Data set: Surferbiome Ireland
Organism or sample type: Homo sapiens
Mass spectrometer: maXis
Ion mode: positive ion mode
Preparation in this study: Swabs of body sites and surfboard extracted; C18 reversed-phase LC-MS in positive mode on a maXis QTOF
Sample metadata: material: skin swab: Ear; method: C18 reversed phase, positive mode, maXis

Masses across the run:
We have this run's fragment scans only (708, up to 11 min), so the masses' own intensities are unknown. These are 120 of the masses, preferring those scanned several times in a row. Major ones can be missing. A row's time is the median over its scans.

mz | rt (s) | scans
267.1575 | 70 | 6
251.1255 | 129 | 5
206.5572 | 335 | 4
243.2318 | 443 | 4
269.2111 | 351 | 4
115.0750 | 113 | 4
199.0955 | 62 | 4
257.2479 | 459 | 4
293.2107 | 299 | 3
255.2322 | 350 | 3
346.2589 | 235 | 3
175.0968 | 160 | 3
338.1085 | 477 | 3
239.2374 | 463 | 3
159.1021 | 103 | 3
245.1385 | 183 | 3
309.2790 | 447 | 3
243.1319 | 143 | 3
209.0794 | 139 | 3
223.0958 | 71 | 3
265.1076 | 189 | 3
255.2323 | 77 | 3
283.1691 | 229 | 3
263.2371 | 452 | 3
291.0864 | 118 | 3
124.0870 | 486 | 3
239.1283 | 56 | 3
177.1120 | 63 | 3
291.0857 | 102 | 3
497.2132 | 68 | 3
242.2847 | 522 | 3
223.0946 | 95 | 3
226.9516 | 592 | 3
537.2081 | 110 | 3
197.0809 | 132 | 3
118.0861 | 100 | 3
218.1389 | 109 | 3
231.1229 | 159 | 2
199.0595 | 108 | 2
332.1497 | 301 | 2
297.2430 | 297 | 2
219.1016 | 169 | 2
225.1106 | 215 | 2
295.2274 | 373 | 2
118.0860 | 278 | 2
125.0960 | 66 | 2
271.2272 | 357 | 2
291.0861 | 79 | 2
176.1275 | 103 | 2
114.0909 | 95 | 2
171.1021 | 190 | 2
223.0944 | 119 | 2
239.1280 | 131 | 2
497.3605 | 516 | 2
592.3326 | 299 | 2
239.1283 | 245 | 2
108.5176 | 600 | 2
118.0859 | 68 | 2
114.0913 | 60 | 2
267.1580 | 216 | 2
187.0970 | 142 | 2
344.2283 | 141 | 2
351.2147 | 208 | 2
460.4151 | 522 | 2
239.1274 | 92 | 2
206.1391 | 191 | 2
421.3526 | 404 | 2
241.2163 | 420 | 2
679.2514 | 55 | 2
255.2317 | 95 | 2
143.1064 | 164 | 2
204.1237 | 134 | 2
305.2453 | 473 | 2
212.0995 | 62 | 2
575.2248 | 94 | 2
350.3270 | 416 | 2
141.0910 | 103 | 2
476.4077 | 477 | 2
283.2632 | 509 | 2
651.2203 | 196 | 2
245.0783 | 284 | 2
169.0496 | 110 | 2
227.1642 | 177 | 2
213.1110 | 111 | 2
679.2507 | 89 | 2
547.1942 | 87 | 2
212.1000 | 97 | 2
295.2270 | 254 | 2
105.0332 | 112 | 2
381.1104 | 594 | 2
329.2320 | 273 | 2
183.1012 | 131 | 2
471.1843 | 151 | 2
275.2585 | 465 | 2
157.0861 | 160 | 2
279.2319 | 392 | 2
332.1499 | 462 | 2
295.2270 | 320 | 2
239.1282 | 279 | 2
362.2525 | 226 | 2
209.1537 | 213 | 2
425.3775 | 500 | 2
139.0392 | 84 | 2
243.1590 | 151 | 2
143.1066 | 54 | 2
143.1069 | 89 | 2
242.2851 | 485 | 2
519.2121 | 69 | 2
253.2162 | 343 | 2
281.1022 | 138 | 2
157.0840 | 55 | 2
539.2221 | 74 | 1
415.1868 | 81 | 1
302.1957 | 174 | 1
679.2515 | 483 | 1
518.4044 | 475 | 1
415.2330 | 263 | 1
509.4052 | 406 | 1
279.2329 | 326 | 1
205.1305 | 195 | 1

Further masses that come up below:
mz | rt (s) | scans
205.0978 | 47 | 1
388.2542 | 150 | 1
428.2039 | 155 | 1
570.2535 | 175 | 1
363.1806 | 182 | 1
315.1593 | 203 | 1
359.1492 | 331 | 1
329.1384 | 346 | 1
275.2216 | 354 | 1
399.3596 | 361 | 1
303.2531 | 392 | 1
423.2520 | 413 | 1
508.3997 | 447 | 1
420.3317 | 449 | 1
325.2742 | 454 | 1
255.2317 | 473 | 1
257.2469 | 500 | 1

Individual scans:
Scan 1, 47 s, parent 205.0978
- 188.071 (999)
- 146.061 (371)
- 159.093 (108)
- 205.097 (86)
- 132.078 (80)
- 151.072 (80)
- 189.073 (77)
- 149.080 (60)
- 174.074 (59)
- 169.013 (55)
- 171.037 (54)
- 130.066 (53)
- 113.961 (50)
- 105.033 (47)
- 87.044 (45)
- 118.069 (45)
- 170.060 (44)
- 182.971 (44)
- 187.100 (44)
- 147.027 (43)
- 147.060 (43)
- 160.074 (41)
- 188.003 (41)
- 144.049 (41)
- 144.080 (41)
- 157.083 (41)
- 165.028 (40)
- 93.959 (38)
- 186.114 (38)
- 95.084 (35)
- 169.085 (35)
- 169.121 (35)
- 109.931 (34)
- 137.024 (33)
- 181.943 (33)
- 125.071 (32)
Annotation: Tentatively 2-(1H-indol-3-ylmethylamino)acetic acid, O=C(O)CNCc1c[nH]c2ccccc12 (C11H12N2O2, [M+H]+).
Candidates for C11H12N2O2 [M+H]+, with the chance of each: 2-(1H-indol-3-ylmethylamino)acetic acid, O=C(O)CNCc1c[nH]c2ccccc12 (63%); Tryptophan, NC(Cc1c[nH]c2ccccc12)C(=O)O (15%); something else (22%)
Peak assignments: 87.044 = C4H7O2+; 105.033 = C7H5O+; 144.080 = C10H10N+ loss of CH3NO2; 146.061 = C9H8NO+ loss of C2H5NO; 170.060 = C11H8NO+ loss of H2O + NH3; 188.071 = C11H10NO2+ loss of NH3; 205.097 = C11H13N2O2+ (precursor)

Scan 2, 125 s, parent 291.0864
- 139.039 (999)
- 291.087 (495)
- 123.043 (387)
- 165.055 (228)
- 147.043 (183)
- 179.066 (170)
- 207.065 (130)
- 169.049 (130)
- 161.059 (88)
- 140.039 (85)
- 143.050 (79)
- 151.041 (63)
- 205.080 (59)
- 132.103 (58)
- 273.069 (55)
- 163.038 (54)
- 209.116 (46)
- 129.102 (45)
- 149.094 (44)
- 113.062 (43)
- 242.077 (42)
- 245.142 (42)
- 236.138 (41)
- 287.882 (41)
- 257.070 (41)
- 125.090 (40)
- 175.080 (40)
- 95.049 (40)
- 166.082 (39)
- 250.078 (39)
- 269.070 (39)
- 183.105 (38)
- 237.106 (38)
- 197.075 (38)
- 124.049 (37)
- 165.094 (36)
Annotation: Likely epicatechin, Oc1cc(O)c2c(c1)OC(c1ccc(O)c(O)c1)C(O)C2 (C15H14O6, [M+H]+).
Candidates for C15H14O6 [M+H]+, with the chance of each: epicatechin, Oc1cc(O)c2c(c1)OC(c1ccc(O)c(O)c1)C(O)C2 (79%); something else (21%)
Peak assignments: 123.043 = C7H7O2+; 139.039 = C7H7O3+; 143.050 = C10H7O+; 161.059 = C10H9O2+; 163.038 = C9H7O3+; 165.055 = C9H9O3+; 169.049 = C8H9O4+; 207.065 = C11H11O4+ loss of C4H4O2; 291.087 = C15H15O6+ (precursor)

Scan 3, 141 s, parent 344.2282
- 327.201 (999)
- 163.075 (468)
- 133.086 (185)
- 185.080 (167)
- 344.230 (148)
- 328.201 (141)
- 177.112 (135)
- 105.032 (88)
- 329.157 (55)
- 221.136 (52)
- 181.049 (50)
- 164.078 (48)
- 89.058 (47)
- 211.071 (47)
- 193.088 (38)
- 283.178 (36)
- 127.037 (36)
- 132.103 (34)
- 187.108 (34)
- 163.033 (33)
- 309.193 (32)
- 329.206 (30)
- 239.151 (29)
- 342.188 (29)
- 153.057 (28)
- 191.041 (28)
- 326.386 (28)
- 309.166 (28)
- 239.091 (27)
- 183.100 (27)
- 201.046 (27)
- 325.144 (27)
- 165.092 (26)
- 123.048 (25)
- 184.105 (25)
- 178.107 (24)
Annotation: Likely heptaethylene glycol, OCCOCCOCCOCCOCCOCCOCCO (C14H30O8, [M+NH4]+). Class: Organooxygen compounds.
Candidates for C14H30O8 [M+NH4]+, with the chance of each: heptaethylene glycol, OCCOCCOCCOCCOCCOCCOCCO (89%); something else (11%)
Peak assignments: 133.086 = C6H13O3+; 163.075 = C10H11O2+; 177.112 = C8H17O4+; 185.080 = C9H13O4+; 327.201 = C14H31O8+ loss of NH3; 344.230 = C14H34NO8+ (precursor)

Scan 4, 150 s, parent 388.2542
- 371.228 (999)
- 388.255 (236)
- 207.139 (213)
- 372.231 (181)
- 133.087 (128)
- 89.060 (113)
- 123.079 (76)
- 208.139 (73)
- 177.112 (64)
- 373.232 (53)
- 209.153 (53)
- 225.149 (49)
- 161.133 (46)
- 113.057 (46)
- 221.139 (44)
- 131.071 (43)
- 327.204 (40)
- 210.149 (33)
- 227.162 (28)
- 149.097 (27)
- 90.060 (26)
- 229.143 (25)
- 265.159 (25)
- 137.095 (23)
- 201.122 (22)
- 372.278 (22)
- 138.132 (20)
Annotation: Likely Octaethylene glycol, OCCOCCOCCOCCOCCOCCOCCOCCO (C16H34O9, [M+NH4]+). Class: Organooxygen compounds.
Candidates for C16H34O9 [M+NH4]+, with the chance of each: Octaethylene glycol, OCCOCCOCCOCCOCCOCCOCCOCCO (83%); something else (17%)
Peak assignments: 89.060 = C4H9O2+; 131.071 = C6H11O3+; 133.087 = C6H13O3+; 161.133 = C12H17+; 177.112 = C8H17O4+; 207.139 = C13H19O2+; 209.153 = C13H21O2+; 225.149 = C13H21O3+; 371.228 = C16H35O9+ loss of NH3; 388.255 = C16H38NO9+ (precursor)

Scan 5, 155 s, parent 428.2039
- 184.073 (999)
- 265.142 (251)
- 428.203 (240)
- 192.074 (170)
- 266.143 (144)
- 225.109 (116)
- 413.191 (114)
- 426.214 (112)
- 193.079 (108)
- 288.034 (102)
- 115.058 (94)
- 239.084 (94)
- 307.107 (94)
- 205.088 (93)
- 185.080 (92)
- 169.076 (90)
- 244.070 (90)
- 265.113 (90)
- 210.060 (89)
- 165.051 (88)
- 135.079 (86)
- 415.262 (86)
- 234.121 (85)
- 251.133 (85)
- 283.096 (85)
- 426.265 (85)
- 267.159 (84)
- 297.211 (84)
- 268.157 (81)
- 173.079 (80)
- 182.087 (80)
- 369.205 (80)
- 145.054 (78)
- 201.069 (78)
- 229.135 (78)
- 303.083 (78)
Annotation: A weak lead: LPC 9:1;O2, C17H34NO9P, [M+H]+. A better scan would help confirm this.
Peak assignments: 184.073 = C5H15NO4P+; 185.080 = C9H13O4+; 265.142 = C15H21O4+; 267.159 = C15H23O4+; 303.083 = C9H20O9P+; 369.205 = C16H34O7P+ loss of CHNO2; 428.203 = C17H35NO9P+ (precursor)

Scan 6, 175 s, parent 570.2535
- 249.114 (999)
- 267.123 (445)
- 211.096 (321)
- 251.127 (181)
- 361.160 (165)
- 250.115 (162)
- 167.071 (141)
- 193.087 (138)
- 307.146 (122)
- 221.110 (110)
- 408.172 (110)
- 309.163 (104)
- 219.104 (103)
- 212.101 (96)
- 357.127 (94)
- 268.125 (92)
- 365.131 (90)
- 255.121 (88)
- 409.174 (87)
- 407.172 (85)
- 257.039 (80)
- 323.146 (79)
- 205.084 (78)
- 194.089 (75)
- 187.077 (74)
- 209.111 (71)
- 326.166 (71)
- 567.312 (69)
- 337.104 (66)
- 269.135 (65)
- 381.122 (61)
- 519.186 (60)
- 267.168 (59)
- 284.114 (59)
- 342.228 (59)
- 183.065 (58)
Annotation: [M+NH4]+ of C27H36O12; probably Lyoniside, COc1cc(C2c3c(cc(OC)c(O)c3OC)CC(CO)C2COC2OCC(O)C(O)C2O)cc(OC)c1O or a near isomer.
Candidates for C27H36O12 [M+NH4]+, with the chance of each: Lyoniside, COc1cc(C2c3c(cc(OC)c(O)c3OC)CC(CO)C2COC2OCC(O)C(O)C2O)cc(OC)c1O (9%); COc1cc(C2c3c(cc(OC)c(OC4OCC(O)C(O)C4O)c3OC)CC(CO)C2CO)cc(OC)c1O (6%); something else (85%)
Peak assignments: 167.071 = C9H11O3+; 183.065 = C9H11O4+; 193.087 = C11H13O3+; 211.096 = C11H15O4+; 219.104 = C16H13N+•; 249.114 = C14H17O4+; 251.127 = C14H19O4+; 267.123 = C14H19O5+; 284.114 = C13H18NO6+; 307.146 = C24H19+; 309.163 = C24H21+; 342.228 = C18H32NO5+

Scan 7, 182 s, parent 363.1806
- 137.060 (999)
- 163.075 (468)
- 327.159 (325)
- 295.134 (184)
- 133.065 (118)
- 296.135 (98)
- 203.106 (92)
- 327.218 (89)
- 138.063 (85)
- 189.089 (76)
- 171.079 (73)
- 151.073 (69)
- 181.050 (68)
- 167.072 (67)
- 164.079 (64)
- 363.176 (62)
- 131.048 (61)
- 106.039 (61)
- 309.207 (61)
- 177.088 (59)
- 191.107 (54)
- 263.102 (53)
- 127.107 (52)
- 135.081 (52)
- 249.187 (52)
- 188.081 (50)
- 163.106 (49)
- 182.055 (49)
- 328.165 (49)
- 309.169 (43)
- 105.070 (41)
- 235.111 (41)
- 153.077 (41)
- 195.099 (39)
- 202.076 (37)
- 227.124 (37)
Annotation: Likely Secoisolariciresinol, COc1cc(CC(CO)C(CO)Cc2ccc(O)c(OC)c2)ccc1O (C20H26O6, [M+H]+).
Candidates for C20H26O6 [M+H]+, with the chance of each: Secoisolariciresinol, COc1cc(CC(CO)C(CO)Cc2ccc(O)c(OC)c2)ccc1O (86%); something else (14%)
Peak assignments: 105.070 = C8H9+; 133.065 = C9H9O+; 135.081 = C9H11O+; 137.060 = C8H9O2+; 163.075 = C10H11O2+; 181.050 = C9H9O4+; 191.107 = C12H15O2+; 203.106 = C13H15O2+; 235.111 = C17H15O+; 295.134 = C19H19O3+; 309.169 = C17H25O5+ loss of C3H2O; 327.159 = C20H23O4+ loss of 2 H2O

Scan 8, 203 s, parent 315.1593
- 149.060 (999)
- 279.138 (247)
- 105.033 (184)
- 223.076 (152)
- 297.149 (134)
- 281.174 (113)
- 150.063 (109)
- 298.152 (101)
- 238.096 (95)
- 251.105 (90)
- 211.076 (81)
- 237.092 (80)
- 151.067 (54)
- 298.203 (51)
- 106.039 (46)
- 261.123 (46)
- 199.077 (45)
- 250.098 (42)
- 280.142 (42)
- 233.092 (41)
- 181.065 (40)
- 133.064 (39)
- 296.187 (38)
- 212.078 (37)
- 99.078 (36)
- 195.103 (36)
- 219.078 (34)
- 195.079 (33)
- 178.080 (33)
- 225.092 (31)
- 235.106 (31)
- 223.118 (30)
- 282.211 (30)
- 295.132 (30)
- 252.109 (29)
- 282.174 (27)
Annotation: [M+H]+ of C19H22O4; probably Platyphyllonol, O=C(CCc1ccc(O)cc1)CC(O)CCc1ccc(O)cc1 or a near isomer. Class: Diarylheptanoids. A better scan would help confirm this.
Candidates for C19H22O4 [M+H]+, with the chance of each: Platyphyllonol, O=C(CCc1ccc(O)cc1)CC(O)CCc1ccc(O)cc1 (33%); something else (67%)
Peak assignments: 105.033 = C7H5O+; 149.060 = C9H9O2+; 181.065 = C13H9O+; 211.076 = C14H11O2+; 237.092 = C16H13O2+; 279.138 = C19H19O2+ loss of 2 H2O; 297.149 = C19H21O3+ loss of H2O

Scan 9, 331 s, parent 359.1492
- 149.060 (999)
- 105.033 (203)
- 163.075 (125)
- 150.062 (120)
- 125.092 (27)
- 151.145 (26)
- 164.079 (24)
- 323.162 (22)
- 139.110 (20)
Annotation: Tentatively Triethylene glycol dibenzoate, O=C(OCCOCCOCCOC(=O)c1ccccc1)c1ccccc1 (C20H22O6, [M+H]+). A better scan would help confirm this.
Candidates for C20H22O6 [M+H]+, with the chance of each: Triethylene glycol dibenzoate, O=C(OCCOCCOCCOC(=O)c1ccccc1)c1ccccc1 (59%); something else (41%)
Peak assignments: 105.033 = C7H5O+; 149.060 = C9H9O2+; 163.075 = C10H11O2+

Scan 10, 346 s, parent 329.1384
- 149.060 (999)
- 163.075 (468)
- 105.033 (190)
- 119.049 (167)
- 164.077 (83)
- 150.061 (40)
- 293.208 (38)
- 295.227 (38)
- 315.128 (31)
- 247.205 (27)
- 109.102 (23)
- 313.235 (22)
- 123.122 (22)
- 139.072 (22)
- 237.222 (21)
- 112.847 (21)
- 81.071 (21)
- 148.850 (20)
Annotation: Tentatively 2-(2-benzoyloxyethoxy)ethyl 4-methylbenzoate, Cc1ccc(C(=O)OCCOCCOC(=O)c2ccccc2)cc1 (C19H20O5, [M+H]+). Class: Benzene and substituted derivatives.
Candidates for C19H20O5 [M+H]+, with the chance of each: 2-(2-benzoyloxyethoxy)ethyl 4-methylbenzoate, Cc1ccc(C(=O)OCCOCCOC(=O)c2ccccc2)cc1 (58%); something else (42%)
Peak assignments: 105.033 = C7H5O+; 119.049 = C8H7O+; 149.060 = C9H9O2+; 163.075 = C10H11O2+

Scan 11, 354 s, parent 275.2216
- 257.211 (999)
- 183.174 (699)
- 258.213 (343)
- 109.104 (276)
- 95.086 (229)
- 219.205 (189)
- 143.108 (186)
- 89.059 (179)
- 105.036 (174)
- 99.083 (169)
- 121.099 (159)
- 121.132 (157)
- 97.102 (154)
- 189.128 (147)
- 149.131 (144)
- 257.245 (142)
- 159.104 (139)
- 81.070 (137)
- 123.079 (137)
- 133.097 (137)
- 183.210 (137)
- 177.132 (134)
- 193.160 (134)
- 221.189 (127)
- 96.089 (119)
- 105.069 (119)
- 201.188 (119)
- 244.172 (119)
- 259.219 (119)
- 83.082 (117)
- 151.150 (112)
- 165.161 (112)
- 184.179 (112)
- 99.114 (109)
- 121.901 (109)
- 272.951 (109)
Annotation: A weak lead: MG 12:0, C15H30O4, [M+H]+. Much of the strong signal is not assigned to this ion.

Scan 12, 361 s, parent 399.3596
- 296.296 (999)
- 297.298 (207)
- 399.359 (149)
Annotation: [M+H]+ of C23H46N2O3; probably pendecamaine, CCCCCCCCCCCCCCCC(=O)NCCC[N+](C)(C)CC(=O)[O-] or a near isomer. Class: Carboxylic acids and derivatives.
Peak assignments: 296.296 = C19H38NO+; 399.359 = C23H47N2O3+ (precursor)

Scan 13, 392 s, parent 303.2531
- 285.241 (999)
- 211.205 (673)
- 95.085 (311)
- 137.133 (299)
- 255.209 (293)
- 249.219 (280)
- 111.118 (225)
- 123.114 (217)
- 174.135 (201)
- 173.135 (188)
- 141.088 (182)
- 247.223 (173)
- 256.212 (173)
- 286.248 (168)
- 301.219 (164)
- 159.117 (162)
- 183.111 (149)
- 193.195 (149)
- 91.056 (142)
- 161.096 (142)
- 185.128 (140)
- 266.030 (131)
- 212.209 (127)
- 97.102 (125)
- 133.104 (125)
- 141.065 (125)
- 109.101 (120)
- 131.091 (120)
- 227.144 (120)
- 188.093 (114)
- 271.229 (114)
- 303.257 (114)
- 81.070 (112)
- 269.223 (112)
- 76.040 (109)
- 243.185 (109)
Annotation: Likely the lipid MG 14:0 (C17H34O4, [M+H]+).

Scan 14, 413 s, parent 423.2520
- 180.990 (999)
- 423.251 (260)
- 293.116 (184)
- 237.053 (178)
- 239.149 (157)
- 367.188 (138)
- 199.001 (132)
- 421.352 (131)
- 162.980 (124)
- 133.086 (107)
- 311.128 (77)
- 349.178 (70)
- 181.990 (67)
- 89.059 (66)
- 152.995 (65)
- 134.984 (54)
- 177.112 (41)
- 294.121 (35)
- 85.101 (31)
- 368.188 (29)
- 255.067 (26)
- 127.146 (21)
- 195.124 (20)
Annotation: Likely dibutyl 2-dibutoxyphosphorylbutanedioate, CCCCOC(=O)CC(C(=O)OCCCC)P(=O)(OCCCC)OCCCC (C20H39O7P, [M+H]+).
Candidates for C20H39O7P [M+H]+, with the chance of each: dibutyl 2-dibutoxyphosphorylbutanedioate, CCCCOC(=O)CC(C(=O)OCCCC)P(=O)(OCCCC)OCCCC (75%); something else (25%)
Peak assignments: 89.059 = C4H9O2+; 133.086 = C6H13O3+; 134.984 = C3H4O4P+; 152.995 = C3H6O5P+; 162.980 = C4H4O5P+; 177.112 = C8H17O4+; 180.990 = C4H6O6P+; 199.001 = C4H8O7P+; 237.053 = C8H14O6P+; 293.116 = C12H22O6P+; 349.178 = C16H30O6P+ loss of C4H10O; 367.188 = C16H32O7P+ loss of C4H8; 423.251 = C20H40O7P+ (precursor)

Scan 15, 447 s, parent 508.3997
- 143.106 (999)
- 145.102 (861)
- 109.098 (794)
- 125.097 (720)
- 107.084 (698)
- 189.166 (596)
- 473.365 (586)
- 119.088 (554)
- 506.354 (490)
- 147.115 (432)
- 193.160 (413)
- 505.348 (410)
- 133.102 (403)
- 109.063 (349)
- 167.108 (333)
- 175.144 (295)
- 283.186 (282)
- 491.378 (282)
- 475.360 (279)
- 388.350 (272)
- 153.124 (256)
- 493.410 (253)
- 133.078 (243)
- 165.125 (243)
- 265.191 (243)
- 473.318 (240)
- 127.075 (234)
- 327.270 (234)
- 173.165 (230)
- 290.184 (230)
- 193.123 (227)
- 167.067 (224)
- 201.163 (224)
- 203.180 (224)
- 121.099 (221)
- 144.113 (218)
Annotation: Tentatively Cycloastragenol, CC(C)(O)C1CCC(C)(C2C(O)CC3(C)C4CC(O)C5C(C)(C)C(O)CCC56CC46CCC23C)O1 or a related isomer (C30H50O5, [M+NH4]+). Much of the strong signal is not assigned to this ion.

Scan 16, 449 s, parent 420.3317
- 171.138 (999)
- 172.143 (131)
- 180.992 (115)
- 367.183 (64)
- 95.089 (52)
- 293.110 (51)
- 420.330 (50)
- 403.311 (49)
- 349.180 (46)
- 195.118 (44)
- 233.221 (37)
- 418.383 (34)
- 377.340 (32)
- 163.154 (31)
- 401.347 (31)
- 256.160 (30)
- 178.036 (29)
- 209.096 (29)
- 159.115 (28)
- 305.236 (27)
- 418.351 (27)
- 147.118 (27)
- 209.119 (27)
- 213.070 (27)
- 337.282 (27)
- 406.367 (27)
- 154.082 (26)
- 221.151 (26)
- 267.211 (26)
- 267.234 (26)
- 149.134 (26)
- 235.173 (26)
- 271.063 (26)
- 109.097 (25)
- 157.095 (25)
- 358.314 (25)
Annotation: Tentatively Triethylene glycol bis(2-ethylhexanoate), CCCCC(CC)C(=O)OCCOCCOCCOC(=O)C(CC)CCCC or a related isomer (C22H42O6, [M+NH4]+).
Candidates for C22H42O6 [M+NH4]+, with the chance of each: Triethylene glycol bis(2-ethylhexanoate), CCCCC(CC)C(=O)OCCOCCOCCOC(=O)C(CC)CCCC (11%); something else (89%)
Peak assignments: 171.138 = C10H19O2+; 420.330 = C22H46NO6+ (precursor)

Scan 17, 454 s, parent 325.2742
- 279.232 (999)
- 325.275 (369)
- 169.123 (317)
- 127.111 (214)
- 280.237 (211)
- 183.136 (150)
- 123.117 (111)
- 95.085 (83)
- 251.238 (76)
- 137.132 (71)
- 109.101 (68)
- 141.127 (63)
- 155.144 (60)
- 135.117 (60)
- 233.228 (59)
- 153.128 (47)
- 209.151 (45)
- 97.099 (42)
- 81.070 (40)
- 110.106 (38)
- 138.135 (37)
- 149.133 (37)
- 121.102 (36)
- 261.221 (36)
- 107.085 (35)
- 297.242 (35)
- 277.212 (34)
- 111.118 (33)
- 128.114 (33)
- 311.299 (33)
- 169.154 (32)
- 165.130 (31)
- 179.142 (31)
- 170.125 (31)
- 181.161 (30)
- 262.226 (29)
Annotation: A weak lead: FA 18:2;O ethyl ester, C20H36O3, [M+H]+.
Peak assignments: 81.070 = C6H9+; 95.085 = C7H11+; 109.101 = C8H13+; 123.117 = C9H15+; 127.111 = C8H15O+; 135.117 = C10H15+; 137.132 = C10H17+; 141.127 = C9H17O+; 153.128 = C10H17O+; 169.123 = C10H17O2+; 233.228 = C17H29+ loss of C3H8O3; 251.238 = C17H31O+ loss of C3H6O2; 279.232 = C18H31O2+ loss of C2H6O; 325.275 = C20H37O3+ (precursor)

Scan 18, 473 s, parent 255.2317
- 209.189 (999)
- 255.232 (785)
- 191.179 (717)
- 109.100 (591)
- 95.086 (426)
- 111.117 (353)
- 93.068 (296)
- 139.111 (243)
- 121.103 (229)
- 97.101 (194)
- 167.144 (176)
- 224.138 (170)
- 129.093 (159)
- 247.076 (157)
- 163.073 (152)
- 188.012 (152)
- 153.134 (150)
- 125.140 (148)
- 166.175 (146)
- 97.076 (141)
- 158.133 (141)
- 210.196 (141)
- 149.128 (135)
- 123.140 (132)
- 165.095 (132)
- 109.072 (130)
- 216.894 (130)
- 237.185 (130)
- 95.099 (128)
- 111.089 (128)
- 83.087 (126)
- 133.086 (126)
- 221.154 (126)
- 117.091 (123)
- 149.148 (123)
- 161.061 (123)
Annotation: Likely the lipid FA 14:1 ethyl ester (C16H30O2, [M+H]+).

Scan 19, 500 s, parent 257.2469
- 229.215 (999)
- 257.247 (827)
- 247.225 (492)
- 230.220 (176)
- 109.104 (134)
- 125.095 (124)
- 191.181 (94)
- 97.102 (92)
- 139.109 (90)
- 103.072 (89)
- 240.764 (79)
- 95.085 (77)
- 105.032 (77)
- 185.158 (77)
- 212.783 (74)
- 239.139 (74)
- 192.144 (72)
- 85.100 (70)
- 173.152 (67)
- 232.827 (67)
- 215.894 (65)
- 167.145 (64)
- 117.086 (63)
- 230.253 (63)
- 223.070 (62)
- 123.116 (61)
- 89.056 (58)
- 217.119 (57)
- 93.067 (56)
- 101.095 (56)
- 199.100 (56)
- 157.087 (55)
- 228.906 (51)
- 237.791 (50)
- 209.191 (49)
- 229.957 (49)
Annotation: Tentatively Ethyl myristate, CCCCCCCCCCCCCC(=O)OCC or a related isomer (C16H32O2, [M+H]+). Class: Fatty Acyls.
Candidates for C16H32O2 [M+H]+, with the chance of each: Ethyl myristate, CCCCCCCCCCCCCC(=O)OCC (24%); something else (76%)
Peak assignments: 85.100 = C6H13+; 95.085 = C7H11+; 101.095 = C6H13O+; 125.095 = C8H13O+; 209.191 = C14H25O+; 229.215 = C14H29O2+ loss of C2H4; 257.247 = C16H33O2+ (precursor)

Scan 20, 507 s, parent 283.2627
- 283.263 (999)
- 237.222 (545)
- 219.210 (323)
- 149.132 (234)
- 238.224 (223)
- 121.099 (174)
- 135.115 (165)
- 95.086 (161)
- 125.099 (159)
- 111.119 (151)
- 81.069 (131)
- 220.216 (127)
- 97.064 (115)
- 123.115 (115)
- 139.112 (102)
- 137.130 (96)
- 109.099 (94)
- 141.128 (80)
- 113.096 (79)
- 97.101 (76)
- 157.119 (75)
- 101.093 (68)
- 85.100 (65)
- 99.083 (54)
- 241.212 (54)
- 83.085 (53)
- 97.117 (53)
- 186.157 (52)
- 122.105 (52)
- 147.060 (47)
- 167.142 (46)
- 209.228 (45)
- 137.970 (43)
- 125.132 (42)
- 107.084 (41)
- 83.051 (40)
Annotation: A weak lead: FA 16:1 ethyl ester, C18H34O2, [M+H]+.
Peak assignments: 81.069 = C6H9+; 83.085 = C6H11+; 85.100 = C6H13+; 95.086 = C7H11+; 97.064 = C6H9O+; 97.101 = C7H13+; 113.096 = C7H13O+; 125.132 = C9H17+; 139.112 = C9H15O+; 141.128 = C9H17O+; 149.132 = C11H17+; 219.210 = C16H27+; 237.222 = C16H29O+ loss of C2H6O; 283.263 = C18H35O2+ (precursor)

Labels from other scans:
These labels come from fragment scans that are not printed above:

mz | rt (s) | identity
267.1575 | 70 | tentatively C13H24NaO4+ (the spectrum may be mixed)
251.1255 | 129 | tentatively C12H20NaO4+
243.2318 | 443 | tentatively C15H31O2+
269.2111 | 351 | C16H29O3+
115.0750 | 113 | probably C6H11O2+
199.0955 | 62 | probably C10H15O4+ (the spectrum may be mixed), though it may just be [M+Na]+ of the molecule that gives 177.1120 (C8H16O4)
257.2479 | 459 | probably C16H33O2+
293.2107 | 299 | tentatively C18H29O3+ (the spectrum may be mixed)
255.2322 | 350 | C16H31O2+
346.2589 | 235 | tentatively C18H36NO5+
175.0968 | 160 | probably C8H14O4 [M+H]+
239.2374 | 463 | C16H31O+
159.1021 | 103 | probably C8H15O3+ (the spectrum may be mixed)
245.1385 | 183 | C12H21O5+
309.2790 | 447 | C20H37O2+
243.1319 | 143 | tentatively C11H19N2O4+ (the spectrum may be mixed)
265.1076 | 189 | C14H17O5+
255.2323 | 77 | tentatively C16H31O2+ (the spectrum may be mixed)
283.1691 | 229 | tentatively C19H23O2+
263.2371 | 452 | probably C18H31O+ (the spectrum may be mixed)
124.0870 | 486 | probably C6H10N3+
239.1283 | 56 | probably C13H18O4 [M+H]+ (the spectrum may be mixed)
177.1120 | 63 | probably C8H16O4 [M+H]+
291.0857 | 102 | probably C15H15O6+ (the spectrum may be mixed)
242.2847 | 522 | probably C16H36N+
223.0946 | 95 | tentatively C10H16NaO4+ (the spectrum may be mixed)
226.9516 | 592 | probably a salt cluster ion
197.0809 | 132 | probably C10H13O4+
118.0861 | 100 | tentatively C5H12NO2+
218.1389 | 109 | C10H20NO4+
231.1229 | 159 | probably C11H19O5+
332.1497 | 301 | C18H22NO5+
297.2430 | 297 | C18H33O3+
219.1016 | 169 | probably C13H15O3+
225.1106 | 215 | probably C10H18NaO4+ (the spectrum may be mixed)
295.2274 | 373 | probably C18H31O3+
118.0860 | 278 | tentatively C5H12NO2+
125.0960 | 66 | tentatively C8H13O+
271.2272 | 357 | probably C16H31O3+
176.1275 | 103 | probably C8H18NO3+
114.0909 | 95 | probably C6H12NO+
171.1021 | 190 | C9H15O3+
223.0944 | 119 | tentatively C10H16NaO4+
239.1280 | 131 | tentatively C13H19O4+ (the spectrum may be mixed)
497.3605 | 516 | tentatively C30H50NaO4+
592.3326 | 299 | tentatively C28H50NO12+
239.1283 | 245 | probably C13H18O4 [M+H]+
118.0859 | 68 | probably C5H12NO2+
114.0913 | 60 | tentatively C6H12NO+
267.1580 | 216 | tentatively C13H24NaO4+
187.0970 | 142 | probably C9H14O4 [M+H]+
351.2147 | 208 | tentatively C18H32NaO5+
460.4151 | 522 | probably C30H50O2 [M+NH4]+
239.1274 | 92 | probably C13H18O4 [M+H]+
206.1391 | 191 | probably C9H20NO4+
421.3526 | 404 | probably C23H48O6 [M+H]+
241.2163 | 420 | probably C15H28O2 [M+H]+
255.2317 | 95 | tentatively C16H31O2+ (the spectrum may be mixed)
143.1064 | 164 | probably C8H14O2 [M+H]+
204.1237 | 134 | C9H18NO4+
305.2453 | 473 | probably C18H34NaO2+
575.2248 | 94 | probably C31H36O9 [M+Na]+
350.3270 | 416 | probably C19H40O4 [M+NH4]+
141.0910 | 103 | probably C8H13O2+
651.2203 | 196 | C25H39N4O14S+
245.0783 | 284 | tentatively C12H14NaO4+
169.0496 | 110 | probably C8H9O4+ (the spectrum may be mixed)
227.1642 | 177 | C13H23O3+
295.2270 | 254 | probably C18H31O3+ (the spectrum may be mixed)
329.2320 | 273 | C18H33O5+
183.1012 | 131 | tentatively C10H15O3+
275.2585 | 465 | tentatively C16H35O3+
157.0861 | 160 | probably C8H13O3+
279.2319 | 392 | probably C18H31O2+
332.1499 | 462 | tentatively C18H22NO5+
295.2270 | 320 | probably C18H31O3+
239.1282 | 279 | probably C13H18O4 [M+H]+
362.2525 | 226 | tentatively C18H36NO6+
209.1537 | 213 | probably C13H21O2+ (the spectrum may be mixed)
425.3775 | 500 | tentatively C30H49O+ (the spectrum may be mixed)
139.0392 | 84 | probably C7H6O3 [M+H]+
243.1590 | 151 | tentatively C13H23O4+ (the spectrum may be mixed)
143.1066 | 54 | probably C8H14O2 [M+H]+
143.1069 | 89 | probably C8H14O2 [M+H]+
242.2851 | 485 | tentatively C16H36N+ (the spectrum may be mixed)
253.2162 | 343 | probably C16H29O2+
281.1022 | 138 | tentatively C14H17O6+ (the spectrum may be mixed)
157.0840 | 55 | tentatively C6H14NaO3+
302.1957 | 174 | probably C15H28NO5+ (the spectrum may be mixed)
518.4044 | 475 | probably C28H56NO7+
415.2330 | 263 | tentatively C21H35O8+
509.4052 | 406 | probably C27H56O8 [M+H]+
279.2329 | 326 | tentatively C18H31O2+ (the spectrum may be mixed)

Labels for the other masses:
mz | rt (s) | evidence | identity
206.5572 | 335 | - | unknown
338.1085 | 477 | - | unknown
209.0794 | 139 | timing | probably [M+Na]+ of the molecule that gives 187.0970 (C9H14O4)
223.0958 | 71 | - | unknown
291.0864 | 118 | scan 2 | likely epicatechin, C15H14O6 [M+H]+
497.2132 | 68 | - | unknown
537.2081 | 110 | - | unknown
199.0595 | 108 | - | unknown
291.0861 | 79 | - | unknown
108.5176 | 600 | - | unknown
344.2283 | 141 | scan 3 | likely heptaethylene glycol, C14H30O8 [M+NH4]+, usually a lab contaminant
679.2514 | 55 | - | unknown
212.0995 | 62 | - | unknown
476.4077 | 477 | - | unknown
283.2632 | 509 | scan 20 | tentatively FA 16:1 ethyl ester, C18H34O2 [M+H]+
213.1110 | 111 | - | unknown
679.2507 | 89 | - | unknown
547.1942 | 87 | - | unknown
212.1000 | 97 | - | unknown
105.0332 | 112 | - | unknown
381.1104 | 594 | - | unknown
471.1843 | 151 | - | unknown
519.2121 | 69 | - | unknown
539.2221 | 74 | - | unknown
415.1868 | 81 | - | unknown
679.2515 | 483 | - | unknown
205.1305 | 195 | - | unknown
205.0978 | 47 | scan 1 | tentatively 2-(1H-indol-3-ylmethylamino)acetic acid, C11H12N2O2 [M+H]+
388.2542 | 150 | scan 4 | likely Octaethylene glycol, C16H34O9 [M+NH4]+, usually a lab contaminant
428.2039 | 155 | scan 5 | tentatively LPC 9:1;O2, C17H34NO9P [M+H]+
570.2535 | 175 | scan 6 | likely Lyoniside or an isomer, C27H36O12 [M+NH4]+
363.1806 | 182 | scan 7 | likely Secoisolariciresinol, C20H26O6 [M+H]+
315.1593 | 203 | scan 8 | likely Platyphyllonol or an isomer, C19H22O4 [M+H]+
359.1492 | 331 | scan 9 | tentatively Triethylene glycol dibenzoate, C20H22O6 [M+H]+, usually a lab contaminant
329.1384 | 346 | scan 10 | tentatively 2-(2-benzoyloxyethoxy)ethyl 4-methylbenzoate, C19H20O5 [M+H]+, usually a lab contaminant
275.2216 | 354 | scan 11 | tentatively MG 12:0, C15H30O4 [M+H]+ (the spectrum may be mixed)
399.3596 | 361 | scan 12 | likely pendecamaine or an isomer, C23H46N2O3 [M+H]+, usually a lab contaminant
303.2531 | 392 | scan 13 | likely MG 14:0, C17H34O4 [M+H]+
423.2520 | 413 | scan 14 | likely dibutyl 2-dibutoxyphosphorylbutanedioate, C20H39O7P [M+H]+, usually a lab contaminant
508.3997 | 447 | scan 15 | tentatively Cycloastragenol or an isomer, C30H50O5 [M+NH4]+ (the spectrum may be mixed)
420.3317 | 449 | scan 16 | tentatively Triethylene glycol bis(2-ethylhexanoate) or an isomer, C22H42O6 [M+NH4]+, usually a lab contaminant
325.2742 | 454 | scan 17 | tentatively FA 18:2;O ethyl ester, C20H36O3 [M+H]+
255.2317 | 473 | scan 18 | likely FA 14:1 ethyl ester, C16H30O2 [M+H]+
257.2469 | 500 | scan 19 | tentatively Ethyl myristate or an isomer, C16H32O2 [M+H]+

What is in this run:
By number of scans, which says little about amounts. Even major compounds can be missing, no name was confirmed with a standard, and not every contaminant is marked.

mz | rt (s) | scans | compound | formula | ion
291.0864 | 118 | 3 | likely epicatechin | C15H14O6 | [M+H]+
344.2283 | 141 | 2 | likely heptaethylene glycol, usually a lab contaminant | C14H30O8 | [M+NH4]+
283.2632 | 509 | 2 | tentatively FA 16:1 ethyl ester | C18H34O2 | [M+H]+
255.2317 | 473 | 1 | likely FA 14:1 ethyl ester | C16H30O2 | [M+H]+
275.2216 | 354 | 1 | tentatively MG 12:0 (the spectrum may be mixed) | C15H30O4 | [M+H]+
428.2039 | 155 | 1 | tentatively LPC 9:1;O2 | C17H34NO9P | [M+H]+
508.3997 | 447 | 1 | tentatively Cycloastragenol or an isomer (the spectrum may be mixed) | C30H50O5 | [M+NH4]+
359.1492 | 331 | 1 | tentatively Triethylene glycol dibenzoate, usually a lab contaminant | C20H22O6 | [M+H]+
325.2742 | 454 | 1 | tentatively FA 18:2;O ethyl ester | C20H36O3 | [M+H]+
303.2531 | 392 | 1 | likely MG 14:0 | C17H34O4 | [M+H]+
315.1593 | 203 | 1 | likely Platyphyllonol or an isomer | C19H22O4 | [M+H]+
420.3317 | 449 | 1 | tentatively Triethylene glycol bis(2-ethylhexanoate) or an isomer, usually a lab contaminant | C22H42O6 | [M+NH4]+
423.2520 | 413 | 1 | likely dibutyl 2-dibutoxyphosphorylbutanedioate, usually a lab contaminant | C20H39O7P | [M+H]+
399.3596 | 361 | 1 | likely pendecamaine or an isomer, usually a lab contaminant | C23H46N2O3 | [M+H]+
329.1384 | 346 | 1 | tentatively 2-(2-benzoyloxyethoxy)ethyl 4-methylbenzoate, usually a lab contaminant | C19H20O5 | [M+H]+
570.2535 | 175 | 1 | likely Lyoniside or an isomer | C27H36O12 | [M+NH4]+
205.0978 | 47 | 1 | tentatively 2-(1H-indol-3-ylmethylamino)acetic acid | C11H12N2O2 | [M+H]+
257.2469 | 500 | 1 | tentatively Ethyl myristate or an isomer | C16H32O2 | [M+H]+
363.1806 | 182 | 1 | likely Secoisolariciresinol | C20H26O6 | [M+H]+
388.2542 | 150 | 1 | likely Octaethylene glycol, usually a lab contaminant | C16H34O9 | [M+NH4]+